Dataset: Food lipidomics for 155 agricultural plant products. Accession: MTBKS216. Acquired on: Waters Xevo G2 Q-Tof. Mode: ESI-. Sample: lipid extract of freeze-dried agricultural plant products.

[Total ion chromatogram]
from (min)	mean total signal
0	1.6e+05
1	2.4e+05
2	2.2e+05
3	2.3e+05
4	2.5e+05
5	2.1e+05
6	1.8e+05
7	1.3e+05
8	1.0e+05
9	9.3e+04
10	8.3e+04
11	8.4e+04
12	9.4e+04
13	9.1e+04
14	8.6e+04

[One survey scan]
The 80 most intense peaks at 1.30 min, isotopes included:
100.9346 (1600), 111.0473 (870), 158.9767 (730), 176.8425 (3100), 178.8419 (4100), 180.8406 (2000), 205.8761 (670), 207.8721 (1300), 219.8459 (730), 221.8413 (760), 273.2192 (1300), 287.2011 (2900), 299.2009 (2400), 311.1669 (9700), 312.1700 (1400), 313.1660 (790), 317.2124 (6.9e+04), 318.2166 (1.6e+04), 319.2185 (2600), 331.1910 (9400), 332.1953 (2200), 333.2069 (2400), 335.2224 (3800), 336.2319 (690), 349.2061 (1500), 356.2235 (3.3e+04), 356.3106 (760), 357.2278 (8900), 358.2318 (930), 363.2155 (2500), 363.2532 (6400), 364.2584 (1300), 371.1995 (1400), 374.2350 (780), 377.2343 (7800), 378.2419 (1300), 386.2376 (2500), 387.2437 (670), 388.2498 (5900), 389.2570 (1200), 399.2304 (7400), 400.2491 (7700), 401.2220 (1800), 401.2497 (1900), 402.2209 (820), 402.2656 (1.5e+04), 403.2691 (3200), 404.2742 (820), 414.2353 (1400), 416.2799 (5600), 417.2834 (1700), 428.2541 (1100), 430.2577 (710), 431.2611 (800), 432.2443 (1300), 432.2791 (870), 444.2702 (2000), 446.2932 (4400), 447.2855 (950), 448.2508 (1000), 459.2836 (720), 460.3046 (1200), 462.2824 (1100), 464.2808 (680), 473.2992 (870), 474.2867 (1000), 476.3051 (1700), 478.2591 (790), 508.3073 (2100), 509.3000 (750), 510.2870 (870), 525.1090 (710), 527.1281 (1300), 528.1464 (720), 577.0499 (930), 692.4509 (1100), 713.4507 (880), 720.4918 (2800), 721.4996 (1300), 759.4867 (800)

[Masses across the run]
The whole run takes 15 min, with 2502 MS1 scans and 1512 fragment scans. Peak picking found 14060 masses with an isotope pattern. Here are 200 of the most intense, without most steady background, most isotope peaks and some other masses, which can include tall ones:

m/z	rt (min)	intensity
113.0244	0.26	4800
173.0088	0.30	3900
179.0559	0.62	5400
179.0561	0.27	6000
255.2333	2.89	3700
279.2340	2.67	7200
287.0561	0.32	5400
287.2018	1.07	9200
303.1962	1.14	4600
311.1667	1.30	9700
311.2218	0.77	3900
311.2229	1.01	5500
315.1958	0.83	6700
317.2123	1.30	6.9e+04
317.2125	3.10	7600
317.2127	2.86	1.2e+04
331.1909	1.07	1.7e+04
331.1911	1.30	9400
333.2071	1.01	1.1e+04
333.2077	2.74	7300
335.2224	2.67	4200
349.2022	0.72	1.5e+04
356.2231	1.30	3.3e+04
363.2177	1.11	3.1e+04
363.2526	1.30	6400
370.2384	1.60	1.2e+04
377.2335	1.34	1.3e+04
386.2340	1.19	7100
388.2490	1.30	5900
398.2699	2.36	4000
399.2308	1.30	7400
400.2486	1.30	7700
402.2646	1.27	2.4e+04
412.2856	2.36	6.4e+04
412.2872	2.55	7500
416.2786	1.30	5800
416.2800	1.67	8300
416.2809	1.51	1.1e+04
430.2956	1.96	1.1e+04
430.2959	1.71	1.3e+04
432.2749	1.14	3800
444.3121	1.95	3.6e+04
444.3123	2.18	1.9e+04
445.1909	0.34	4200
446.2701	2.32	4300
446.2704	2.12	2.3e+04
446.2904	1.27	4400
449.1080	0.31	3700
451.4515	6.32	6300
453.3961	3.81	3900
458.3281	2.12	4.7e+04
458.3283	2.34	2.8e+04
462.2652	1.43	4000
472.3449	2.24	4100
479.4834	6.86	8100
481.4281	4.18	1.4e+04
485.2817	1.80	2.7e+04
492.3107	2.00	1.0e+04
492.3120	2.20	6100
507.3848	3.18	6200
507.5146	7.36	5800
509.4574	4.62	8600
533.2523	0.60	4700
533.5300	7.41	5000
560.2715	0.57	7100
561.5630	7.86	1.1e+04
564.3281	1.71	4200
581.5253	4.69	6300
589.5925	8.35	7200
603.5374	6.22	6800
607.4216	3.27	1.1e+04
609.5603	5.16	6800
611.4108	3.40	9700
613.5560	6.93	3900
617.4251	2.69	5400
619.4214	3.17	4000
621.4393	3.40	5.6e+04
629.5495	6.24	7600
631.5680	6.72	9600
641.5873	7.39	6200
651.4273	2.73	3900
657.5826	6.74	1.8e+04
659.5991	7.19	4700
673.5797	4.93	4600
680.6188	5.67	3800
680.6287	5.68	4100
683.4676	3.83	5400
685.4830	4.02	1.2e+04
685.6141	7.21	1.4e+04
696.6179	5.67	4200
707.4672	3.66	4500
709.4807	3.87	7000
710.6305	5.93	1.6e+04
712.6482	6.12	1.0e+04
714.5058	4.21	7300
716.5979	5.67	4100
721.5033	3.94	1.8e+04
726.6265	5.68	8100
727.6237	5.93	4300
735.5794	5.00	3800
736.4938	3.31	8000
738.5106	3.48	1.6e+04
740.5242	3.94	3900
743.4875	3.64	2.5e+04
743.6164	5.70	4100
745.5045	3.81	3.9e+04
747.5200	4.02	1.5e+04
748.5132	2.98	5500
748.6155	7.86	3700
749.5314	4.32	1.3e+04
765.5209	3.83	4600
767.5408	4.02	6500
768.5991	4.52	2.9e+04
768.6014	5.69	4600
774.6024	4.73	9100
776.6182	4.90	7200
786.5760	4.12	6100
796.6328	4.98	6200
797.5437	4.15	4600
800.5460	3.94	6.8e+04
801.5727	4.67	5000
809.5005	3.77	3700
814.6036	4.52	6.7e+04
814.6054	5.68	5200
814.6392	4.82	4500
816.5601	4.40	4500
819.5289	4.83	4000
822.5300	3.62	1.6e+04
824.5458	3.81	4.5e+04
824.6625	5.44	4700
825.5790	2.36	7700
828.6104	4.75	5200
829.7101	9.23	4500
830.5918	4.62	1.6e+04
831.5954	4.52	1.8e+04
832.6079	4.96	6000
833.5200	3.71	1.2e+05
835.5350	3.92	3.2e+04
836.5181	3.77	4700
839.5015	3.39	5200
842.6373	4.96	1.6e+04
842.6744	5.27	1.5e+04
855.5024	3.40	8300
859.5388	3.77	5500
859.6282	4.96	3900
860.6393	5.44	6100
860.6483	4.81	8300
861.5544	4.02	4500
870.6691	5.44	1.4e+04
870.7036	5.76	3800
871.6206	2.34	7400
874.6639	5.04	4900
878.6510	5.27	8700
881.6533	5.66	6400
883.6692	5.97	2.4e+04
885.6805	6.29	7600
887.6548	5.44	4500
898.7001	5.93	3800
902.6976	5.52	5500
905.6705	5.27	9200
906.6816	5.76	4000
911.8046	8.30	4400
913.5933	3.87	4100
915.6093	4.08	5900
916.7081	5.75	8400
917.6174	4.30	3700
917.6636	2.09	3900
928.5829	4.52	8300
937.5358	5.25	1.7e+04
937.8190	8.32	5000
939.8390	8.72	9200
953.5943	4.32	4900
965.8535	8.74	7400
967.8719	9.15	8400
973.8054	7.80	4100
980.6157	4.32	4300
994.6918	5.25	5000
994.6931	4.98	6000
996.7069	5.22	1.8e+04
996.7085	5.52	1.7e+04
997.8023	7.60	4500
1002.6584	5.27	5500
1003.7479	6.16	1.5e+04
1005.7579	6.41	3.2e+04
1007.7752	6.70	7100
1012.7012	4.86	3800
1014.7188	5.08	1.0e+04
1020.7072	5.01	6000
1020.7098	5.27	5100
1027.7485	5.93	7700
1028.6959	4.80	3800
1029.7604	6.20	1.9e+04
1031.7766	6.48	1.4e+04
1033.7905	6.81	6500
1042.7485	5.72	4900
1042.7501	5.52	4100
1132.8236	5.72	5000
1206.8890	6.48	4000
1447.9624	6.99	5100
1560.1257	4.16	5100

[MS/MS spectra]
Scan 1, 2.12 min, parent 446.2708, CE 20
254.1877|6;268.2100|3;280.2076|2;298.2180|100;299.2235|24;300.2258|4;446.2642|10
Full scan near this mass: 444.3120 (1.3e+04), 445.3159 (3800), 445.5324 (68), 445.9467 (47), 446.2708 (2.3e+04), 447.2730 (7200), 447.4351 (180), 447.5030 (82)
C29H36NO3-; most likely C29H37NO3 as [M-H]-. No structure assigned. Confidence 0.78.
Chance of each structure for C29H37NO3 [M-H]-:
  0.10 CC(C)c1ccc2c(c1)CCC1C(C)(C(=O)NC(Cc3ccccc3)C(=O)O)CCCC21C
  0.90 none of these
Fragment ions:
  298.2180 C20H28NO-

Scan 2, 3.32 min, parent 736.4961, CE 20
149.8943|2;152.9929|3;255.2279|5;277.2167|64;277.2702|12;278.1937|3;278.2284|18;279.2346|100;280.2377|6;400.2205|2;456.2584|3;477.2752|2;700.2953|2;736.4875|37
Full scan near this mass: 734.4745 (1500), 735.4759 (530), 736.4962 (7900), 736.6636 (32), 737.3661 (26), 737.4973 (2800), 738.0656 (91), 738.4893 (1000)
C41H71NO8P-; most likely C41H72NO8P as [M-H]-. No structure assigned. Confidence 0.96. Class: Glycerophospholipids.
Fragment ions:
  277.2167 C18H29O2-
  279.2346 C18H31O2-
  736.4875 C41H71NO8P- precursor

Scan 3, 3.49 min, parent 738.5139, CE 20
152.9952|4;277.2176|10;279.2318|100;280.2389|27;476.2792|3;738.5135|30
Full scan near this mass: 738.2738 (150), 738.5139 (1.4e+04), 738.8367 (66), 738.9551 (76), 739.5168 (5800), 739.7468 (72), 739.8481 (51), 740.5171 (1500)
C41H73NO8P-; most likely C41H74NO8P as [M-H]-. No structure assigned. Confidence 1.00. Class: Glycerophospholipids.
Fragment ions:
  152.9952 C3H6O5P-
  277.2176 C18H29O2-
  279.2318 C18H31O2-
  738.5135 C41H73NO8P- precursor

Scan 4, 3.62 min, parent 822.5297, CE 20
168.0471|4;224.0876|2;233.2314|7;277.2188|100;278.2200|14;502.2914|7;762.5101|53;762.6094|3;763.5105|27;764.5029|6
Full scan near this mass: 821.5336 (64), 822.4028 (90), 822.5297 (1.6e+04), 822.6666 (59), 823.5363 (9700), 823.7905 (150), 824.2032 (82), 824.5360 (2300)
Lipid: PC 18:3_18:3 (C44H76NO8P, [M+HCOO]-).
Fragment ions:
  277.2188 C18H29O2-
  762.5101 C43H73NO8P-

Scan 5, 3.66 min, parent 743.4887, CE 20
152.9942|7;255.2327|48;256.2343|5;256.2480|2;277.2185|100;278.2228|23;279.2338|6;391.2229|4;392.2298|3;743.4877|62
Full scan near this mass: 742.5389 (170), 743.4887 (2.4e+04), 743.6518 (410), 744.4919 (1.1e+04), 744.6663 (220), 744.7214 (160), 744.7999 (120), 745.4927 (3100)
C40H72O10P-; most likely C40H73O10P as [M-H]-. No structure assigned. Confidence 0.97. Class: Glycerophospholipids.
Fragment ions:
  255.2327 C16H31O2-
  277.2185 C18H29O2-
  279.2338 C18H31O2-
  391.2229 C19H36O6P-
  743.4877 C40H72O10P- precursor

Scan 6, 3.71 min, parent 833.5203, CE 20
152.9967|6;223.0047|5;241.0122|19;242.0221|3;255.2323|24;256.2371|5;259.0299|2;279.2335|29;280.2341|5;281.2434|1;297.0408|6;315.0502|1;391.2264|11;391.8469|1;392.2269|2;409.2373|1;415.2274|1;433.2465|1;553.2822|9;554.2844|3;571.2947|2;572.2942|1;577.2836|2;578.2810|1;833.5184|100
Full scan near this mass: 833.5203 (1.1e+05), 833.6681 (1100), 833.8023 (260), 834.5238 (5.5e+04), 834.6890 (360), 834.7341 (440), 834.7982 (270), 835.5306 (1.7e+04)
Level 3: PI 16:0_18:2 | C43H79O13P | [M-H]-.
Fragment ions:
  152.9967 C3H6O5P-
  241.0122 C6H10O8P-
  255.2323 C16H31O2-
  279.2335 C18H31O2-
  297.0408 C16H9O6-
  833.5184 C43H78O13P- precursor

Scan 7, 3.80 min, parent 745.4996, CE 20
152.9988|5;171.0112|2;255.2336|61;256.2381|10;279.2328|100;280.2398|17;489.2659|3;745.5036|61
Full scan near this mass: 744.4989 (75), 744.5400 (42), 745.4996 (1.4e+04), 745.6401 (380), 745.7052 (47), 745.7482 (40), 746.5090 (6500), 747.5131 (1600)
C40H74O10P-; most likely C40H75O10P as [M-H]-. No structure assigned. Confidence 0.98. Class: Glycerophospholipids.
Fragment ions:
  255.2336 C16H31O2-
  279.2328 C18H31O2-
  745.5036 C40H74O10P- precursor

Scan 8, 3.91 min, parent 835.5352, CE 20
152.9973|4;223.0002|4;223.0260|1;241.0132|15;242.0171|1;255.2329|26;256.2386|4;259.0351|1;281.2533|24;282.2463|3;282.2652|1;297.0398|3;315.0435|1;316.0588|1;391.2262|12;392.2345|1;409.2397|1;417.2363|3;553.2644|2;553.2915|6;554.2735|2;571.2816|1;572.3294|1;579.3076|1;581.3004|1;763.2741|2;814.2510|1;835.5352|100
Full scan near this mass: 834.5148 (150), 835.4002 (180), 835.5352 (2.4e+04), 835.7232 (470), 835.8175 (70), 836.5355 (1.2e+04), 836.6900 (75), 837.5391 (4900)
C43H80O13P-; most likely C43H81O13P as [M-H]-. No structure assigned. Confidence 0.97. Class: Glycerophospholipids.
Fragment ions:
  223.0002 C6H8O7P-
  255.2329 C16H31O2-
  835.5352 C43H80O13P- precursor

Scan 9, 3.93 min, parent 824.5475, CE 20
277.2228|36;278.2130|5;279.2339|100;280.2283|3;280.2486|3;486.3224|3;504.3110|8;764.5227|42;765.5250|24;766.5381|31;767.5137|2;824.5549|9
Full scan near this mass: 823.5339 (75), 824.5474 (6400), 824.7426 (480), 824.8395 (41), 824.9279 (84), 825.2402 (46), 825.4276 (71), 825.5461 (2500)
C45H79NO10P-; most likely C44H78NO8P as [M+HCOO]-. No structure assigned. Confidence 0.97. Class: Glycerophospholipids.
Fragment ions:
  278.2130 C17H28NO2-
  279.2339 C18H31O2-
  504.3110 C25H47NO7P-
  764.5227 C43H75NO8P-
  766.5381 C43H77NO8P-

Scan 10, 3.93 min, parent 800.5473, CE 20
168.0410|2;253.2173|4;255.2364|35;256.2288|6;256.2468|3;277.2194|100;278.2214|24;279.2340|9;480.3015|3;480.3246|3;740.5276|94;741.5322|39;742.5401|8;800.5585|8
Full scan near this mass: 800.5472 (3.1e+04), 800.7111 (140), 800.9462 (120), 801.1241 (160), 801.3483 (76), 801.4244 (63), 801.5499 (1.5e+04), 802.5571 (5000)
C43H79NO10P-; most likely C42H78NO8P as [M+HCOO]-. No structure assigned. Confidence 1.00. Class: Glycerophospholipids.
Fragment ions:
  253.2173 C16H29O2-
  256.2288 C15H30NO2-
  279.2340 C18H31O2-
  740.5276 C41H75NO8P-
  742.5401 C41H77NO8P-

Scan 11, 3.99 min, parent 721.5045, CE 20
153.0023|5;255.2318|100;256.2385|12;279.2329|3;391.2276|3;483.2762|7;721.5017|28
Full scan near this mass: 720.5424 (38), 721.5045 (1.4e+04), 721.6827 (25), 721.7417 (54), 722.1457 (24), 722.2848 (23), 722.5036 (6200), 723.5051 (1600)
[M-H]- of PG 16:0_16:0, C38H75O10P; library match, given at the level the spectrum supports. Class: phosphatidylglycerol (or its isomer BMP).
Fragment ions:
  255.2318 C16H31O2-
  721.5017 C38H74O10P- precursor

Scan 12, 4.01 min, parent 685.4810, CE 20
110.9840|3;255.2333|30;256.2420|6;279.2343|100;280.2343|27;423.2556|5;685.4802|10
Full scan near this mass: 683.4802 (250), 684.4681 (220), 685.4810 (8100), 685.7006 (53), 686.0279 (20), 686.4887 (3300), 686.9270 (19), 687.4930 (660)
C38H70O8P-; most likely C38H71O8P as [M-H]-. No structure assigned. Confidence 1.00. Class: Glycerophospholipids.
Chance of each structure for C38H71O8P [M-H]-:
  0.13 CCCCCC=CCC=CCCCCCCCC(=O)OCC(COP(=O)(O)OC)OC(=O)CCCCCCCCCCCCCCC (in silico)
  0.11 CCCCCCC=CCCCCCCCC(=O)OCC(COP(=O)(O)OC)OC(=O)CCCCCCCC=CCCCCCCCC
  0.04 CCCCCCCC=CCCCCCCCC(=O)OCC(COP(=O)(O)OC)OC(=O)CCCCCCCC=CCCCCCCC
  0.72 none of these
Fragment ions:
  255.2333 C16H31O2-
  279.2343 C18H31O2-
  685.4802 C38H70O8P- precursor

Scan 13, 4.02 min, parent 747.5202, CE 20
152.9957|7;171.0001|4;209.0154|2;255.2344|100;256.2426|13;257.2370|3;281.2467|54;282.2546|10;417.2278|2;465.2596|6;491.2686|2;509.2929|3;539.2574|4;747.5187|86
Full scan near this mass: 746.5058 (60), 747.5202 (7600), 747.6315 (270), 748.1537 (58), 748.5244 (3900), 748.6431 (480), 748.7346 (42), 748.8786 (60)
phosphatidylglycerol (or its isomer BMP); PG 16:0_18:1; C40H77O10P; [M-H]-.
Fragment ions:
  152.9957 C3H6O5P-
  255.2344 C16H31O2-
  281.2467 C18H33O2-
  465.2596 C22H42O8P-
  747.5187 C40H76O10P- precursor

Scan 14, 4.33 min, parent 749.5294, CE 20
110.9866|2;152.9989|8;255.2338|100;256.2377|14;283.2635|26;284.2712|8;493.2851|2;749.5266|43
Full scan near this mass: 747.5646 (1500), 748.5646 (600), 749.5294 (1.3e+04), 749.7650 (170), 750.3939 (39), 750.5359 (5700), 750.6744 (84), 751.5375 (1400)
C40H78O10P-; most likely C40H79O10P as [M-H]-. No structure assigned. Confidence 1.00. Class: Glycerophospholipids.
Fragment ions:
  255.2338 C16H31O2-
  283.2635 C18H35O2-
  749.5266 C40H78O10P- precursor

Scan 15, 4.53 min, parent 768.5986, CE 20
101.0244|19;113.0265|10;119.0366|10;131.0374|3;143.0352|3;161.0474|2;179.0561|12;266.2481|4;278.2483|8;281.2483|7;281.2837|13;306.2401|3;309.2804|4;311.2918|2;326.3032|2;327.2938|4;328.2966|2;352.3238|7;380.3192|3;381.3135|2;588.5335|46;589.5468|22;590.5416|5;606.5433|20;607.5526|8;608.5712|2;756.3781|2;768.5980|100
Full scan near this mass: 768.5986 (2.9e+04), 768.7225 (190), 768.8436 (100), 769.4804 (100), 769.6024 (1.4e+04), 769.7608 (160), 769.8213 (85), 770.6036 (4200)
C44H82NO9-; most likely C44H83NO9 as [M-H]-. No structure assigned. Confidence 0.98. Class: Sphingolipids.
Fragment ions:
  101.0244 C4H5O3-
  143.0352 C6H7O4-
  179.0561 C6H11O6-
  266.2481 C17H32NO-
  278.2483 C18H32NO-
  281.2483 C18H33O2-
  281.2837 C19H37O-
  309.2804 C20H37O2-
  352.3238 C22H42NO2-
  380.3192 C23H42NO3-
  589.5468 C38H71NO3-•
  590.5416 C42H70O-•
  606.5433 C38H72NO4-
  768.5980 C44H82NO9- precursor

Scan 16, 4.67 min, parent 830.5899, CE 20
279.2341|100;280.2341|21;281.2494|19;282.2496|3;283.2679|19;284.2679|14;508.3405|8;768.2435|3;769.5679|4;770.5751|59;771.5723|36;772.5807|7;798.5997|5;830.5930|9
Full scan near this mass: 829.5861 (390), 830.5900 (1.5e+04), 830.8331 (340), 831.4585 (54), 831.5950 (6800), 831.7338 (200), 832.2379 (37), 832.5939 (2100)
C45H85NO10P-; most likely C44H84NO8P as [M+HCOO]-. No structure assigned. Confidence 0.99. Class: Glycerophospholipids.
Fragment ions:
  279.2341 C18H31O2-
  281.2494 C18H33O2-
  508.3405 C25H51NO7P-
  830.5930 C45H85NO10P- precursor

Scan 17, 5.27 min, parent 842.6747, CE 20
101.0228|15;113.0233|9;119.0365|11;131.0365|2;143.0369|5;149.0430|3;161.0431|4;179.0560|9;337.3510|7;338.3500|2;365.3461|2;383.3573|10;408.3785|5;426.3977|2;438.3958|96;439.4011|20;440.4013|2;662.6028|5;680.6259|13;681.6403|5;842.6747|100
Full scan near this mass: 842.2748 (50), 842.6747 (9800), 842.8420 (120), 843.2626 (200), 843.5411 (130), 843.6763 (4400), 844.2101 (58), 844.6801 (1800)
[M-H]- of HexCer 42:1;O4, C48H93NO10. Confidence 0.96.
Fragment ions:
  113.0233 C5H5O3-
  179.0560 C6H11O6-
  383.3573 C27H45N-•
  438.3958 C27H52NO3-
  681.6403 C43H85O5-
  842.6747 C48H92NO10- precursor

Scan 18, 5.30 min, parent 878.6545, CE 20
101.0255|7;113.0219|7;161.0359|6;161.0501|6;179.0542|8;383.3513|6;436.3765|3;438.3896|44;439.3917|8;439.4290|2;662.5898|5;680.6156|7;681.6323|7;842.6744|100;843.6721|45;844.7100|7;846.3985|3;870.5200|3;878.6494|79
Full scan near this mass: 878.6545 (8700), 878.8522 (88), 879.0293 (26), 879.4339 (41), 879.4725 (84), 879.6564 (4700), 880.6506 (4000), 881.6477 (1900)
Appears at about the same time as scan 17, and together they fit one molecule, C48H93NO10, as [M-H]- there and [M+Cl]- here. A weak lead: HexCer 42:1;O4, C48H93NO10, [M+Cl]-. Confidence 0.60.
Fragment ions:
  383.3513 C24H47O3-
  438.3896 C28H53ClN-
  681.6323 C44H86ClO2-
  842.6744 C48H92NO10-
  878.6494 C48H93ClNO10- precursor

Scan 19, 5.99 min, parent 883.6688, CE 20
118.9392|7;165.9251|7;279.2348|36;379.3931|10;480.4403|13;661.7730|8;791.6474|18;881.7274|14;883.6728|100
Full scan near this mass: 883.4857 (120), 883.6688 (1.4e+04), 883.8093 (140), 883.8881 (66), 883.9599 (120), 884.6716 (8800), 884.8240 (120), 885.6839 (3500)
Likely CCCCCC=CCC=CCCCCCCCC(=O)OCC1OC(OC2CCC3(C)C(=CCC4C3CCC3(C)C(C(C)CCC(CC)C(C)C)CCC43)C2)C(O)C(O)C1O or a close isomer (C53H90O7, [M+HCOO]-).

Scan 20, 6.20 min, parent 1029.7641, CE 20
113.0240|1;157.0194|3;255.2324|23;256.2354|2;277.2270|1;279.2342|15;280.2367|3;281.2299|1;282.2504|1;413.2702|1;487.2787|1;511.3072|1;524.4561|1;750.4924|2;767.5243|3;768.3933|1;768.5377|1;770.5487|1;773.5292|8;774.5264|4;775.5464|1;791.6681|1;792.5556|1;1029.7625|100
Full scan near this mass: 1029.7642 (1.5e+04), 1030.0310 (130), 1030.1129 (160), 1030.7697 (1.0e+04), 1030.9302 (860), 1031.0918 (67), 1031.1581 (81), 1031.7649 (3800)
C61H105O12-; most likely C61H106O12 as [M-H]-. No structure assigned. Confidence 0.80. Class: Organooxygen compounds.
Chance of each structure for C61H106O12 [M-H]-:
  0.25 CCCCCC=CCC=CCCCCCCCC(=O)OCC(COC1OC(C(=O)O)C(O)C(O)C1OC(=O)CCCCCCCC=CCC=CCCCCC)OC(=O)CCCCCCCCCCCCCCC
  0.24 CCCCCC=CCC=CCCCCCCCC(=O)OCC(COC1OC(C(=O)O)C(O)C(O)C1OC(=O)CCCCCCCCCCCCCCC)OC(=O)CCCCCCCC=CCC=CCCCCC
  0.51 none of these
Fragment ions:
  113.0240 C5H5O3-
  255.2324 C16H31O2-
  279.2342 C18H31O2-
  487.2787 C21H43O12-
  774.5264 C45H74O10-•
  1029.7625 C61H105O12- precursor

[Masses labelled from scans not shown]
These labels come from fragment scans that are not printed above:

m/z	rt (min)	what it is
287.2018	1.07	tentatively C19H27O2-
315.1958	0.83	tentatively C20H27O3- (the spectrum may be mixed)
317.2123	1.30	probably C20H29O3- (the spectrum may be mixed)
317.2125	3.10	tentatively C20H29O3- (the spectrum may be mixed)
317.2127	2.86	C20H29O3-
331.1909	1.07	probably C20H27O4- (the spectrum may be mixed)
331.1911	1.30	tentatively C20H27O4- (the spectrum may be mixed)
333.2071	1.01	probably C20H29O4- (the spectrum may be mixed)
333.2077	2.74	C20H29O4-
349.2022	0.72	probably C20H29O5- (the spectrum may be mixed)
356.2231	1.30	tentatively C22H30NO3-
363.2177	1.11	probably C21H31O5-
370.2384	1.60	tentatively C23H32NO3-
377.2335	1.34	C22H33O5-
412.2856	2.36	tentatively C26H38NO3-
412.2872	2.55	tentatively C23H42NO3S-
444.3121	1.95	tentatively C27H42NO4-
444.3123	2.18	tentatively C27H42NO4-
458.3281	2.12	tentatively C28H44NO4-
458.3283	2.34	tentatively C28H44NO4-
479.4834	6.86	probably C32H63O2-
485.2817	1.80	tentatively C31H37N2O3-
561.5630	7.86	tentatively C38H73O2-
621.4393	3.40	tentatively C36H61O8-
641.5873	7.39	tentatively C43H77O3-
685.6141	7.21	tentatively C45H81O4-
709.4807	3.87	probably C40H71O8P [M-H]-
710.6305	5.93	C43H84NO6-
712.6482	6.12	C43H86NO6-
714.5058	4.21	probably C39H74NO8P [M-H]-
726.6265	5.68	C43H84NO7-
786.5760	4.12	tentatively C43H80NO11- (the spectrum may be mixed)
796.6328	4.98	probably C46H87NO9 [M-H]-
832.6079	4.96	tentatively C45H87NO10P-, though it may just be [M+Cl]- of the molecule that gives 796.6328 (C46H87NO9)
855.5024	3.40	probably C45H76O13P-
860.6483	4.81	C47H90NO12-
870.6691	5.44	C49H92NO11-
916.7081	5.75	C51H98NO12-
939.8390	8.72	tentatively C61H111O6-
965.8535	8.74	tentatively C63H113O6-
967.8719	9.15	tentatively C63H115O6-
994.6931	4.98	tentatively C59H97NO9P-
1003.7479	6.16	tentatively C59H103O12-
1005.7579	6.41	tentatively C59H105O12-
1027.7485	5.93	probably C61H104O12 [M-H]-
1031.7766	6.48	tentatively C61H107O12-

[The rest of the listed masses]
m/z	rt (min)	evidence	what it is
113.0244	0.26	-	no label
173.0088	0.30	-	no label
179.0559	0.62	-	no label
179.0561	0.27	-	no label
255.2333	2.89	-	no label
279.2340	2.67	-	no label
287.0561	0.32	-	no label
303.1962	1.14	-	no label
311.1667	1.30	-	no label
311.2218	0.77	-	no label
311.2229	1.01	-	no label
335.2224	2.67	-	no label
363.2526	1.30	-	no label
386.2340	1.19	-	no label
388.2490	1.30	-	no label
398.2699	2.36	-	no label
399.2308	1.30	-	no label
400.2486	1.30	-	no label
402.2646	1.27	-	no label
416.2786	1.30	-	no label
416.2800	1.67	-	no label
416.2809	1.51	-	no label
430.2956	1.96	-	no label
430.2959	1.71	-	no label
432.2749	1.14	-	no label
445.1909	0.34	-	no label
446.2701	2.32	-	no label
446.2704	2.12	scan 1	probably C29H37NO3 [M-H]-
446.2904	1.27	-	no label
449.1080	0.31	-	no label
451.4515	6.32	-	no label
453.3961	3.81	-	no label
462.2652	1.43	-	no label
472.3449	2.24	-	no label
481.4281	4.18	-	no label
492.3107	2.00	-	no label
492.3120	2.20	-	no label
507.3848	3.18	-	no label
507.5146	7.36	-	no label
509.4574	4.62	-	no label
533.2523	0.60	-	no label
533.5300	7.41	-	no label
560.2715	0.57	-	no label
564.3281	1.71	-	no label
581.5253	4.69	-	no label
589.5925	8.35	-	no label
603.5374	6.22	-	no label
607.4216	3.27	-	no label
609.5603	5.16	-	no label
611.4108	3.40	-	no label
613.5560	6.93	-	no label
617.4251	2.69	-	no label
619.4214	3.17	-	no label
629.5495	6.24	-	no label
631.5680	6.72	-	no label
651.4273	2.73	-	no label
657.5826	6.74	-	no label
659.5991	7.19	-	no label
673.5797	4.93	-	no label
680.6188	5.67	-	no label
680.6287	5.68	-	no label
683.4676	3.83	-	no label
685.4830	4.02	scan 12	probably C38H71O8P [M-H]-
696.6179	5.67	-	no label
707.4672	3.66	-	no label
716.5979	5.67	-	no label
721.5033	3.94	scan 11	putatively PG 16:0_16:0 or its isomer BMP, C38H75O10P [M-H]-
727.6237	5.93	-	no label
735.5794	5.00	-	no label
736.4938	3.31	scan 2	probably C41H72NO8P [M-H]-
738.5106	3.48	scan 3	probably C41H74NO8P [M-H]-
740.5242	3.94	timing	probably an in-source fragment of the molecule that gives 800.5460 (C42H78NO8P)
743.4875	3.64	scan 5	probably C40H73O10P [M-H]-
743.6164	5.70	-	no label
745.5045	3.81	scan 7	probably C40H75O10P [M-H]-
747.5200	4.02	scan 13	PG 16:0_18:1 or its isomer BMP, C40H77O10P [M-H]-
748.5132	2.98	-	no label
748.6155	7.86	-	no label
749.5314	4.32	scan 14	probably C40H79O10P [M-H]-
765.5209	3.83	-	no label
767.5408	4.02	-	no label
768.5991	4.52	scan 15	probably C44H83NO9 [M-H]-
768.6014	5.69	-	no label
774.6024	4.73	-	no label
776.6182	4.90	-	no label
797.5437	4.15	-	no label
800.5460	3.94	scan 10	probably C42H78NO8P [M+HCOO]-
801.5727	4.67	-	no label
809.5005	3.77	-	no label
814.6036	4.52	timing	probably [M+HCOO]- of the molecule that gives 768.5991 (C44H83NO9)
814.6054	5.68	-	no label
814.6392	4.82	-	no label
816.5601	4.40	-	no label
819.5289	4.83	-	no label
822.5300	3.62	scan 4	PC 18:3_18:3, C44H76NO8P [M+HCOO]-
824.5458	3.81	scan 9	probably C44H78NO8P [M+HCOO]-
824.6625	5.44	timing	probably [M-H]- of the molecule that gives 870.6691 (C48H91NO9)
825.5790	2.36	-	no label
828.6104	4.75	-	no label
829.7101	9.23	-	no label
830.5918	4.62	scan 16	probably C44H84NO8P [M+HCOO]-
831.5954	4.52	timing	probably [M+NO3]- of the molecule that gives 768.5991 (C44H83NO9)
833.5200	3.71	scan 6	PI 16:0_18:2, C43H79O13P [M-H]-
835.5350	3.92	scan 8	probably C43H81O13P [M-H]-
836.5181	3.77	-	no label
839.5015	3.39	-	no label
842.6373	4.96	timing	probably [M+HCOO]- of the molecule that gives 796.6328 (C46H87NO9)
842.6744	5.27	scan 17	HexCer 42:1;O4, C48H93NO10 [M-H]-
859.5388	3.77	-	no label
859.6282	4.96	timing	probably [M+NO3]- of the molecule that gives 796.6328 (C46H87NO9)
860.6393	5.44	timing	probably [M+Cl]- of the molecule that gives 870.6691 (C48H91NO9)
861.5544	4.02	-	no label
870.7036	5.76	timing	probably [M-H]- of the molecule that gives 916.7081 (C50H97NO10)
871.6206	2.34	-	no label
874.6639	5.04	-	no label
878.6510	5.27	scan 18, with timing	probably [M+Cl]- of the molecule that gives 842.6744 (HexCer 42:1;O4)
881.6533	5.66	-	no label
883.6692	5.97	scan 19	likely CCCCCC=CCC=CCCCCCCCC(=O)OCC1OC(OC2CCC3(C)C(=CCC4C3CCC3(C)C(C(C)CCC(CC)C(C)C)CCC43)C2)C(O)C(O)C1O or an isomer, C53H90O7 [M+HCOO]-
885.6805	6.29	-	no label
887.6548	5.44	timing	probably [M+NO3]- of the molecule that gives 870.6691 (C48H91NO9)
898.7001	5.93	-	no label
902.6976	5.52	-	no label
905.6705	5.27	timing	probably [M+NO3]- of the molecule that gives 842.6744 (HexCer 42:1;O4)
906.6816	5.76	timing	probably [M+Cl]- of the molecule that gives 916.7081 (C50H97NO10)
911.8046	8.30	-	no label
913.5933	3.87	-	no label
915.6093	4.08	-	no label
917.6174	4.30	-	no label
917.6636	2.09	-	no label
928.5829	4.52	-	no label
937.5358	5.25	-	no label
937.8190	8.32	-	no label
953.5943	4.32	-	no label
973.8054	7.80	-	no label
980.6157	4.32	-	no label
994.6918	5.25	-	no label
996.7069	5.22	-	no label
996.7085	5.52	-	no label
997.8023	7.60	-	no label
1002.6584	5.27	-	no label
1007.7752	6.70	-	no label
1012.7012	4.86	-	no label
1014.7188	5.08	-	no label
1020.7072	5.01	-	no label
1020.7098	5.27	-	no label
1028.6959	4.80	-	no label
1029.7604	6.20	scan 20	probably C61H106O12 [M-H]-
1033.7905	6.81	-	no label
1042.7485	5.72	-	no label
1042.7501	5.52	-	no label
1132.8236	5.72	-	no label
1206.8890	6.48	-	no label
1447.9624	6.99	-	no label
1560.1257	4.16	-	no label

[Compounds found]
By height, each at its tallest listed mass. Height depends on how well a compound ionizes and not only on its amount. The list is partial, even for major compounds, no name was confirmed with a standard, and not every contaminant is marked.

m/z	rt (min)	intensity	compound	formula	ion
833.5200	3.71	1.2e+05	PI 16:0_18:2	C43H79O13P	[M-H]-
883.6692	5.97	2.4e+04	likely CCCCCC=CCC=CCCCCCCCC(=O)OCC1OC(OC2CCC3(C)C(=CCC4C3CCC3(C)C(C(C)CCC(CC)C(C)C)CCC43)C2)C(O)C(O)C1O or an isomer	C53H90O7	[M+HCOO]-
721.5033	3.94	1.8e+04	putatively PG 16:0_16:0 or its isomer BMP	C38H75O10P	[M-H]-
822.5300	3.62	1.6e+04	PC 18:3_18:3	C44H76NO8P	[M+HCOO]-
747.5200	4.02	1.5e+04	PG 16:0_18:1 or its isomer BMP	C40H77O10P	[M-H]-
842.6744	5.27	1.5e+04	HexCer 42:1;O4	C48H93NO10	[M-H]-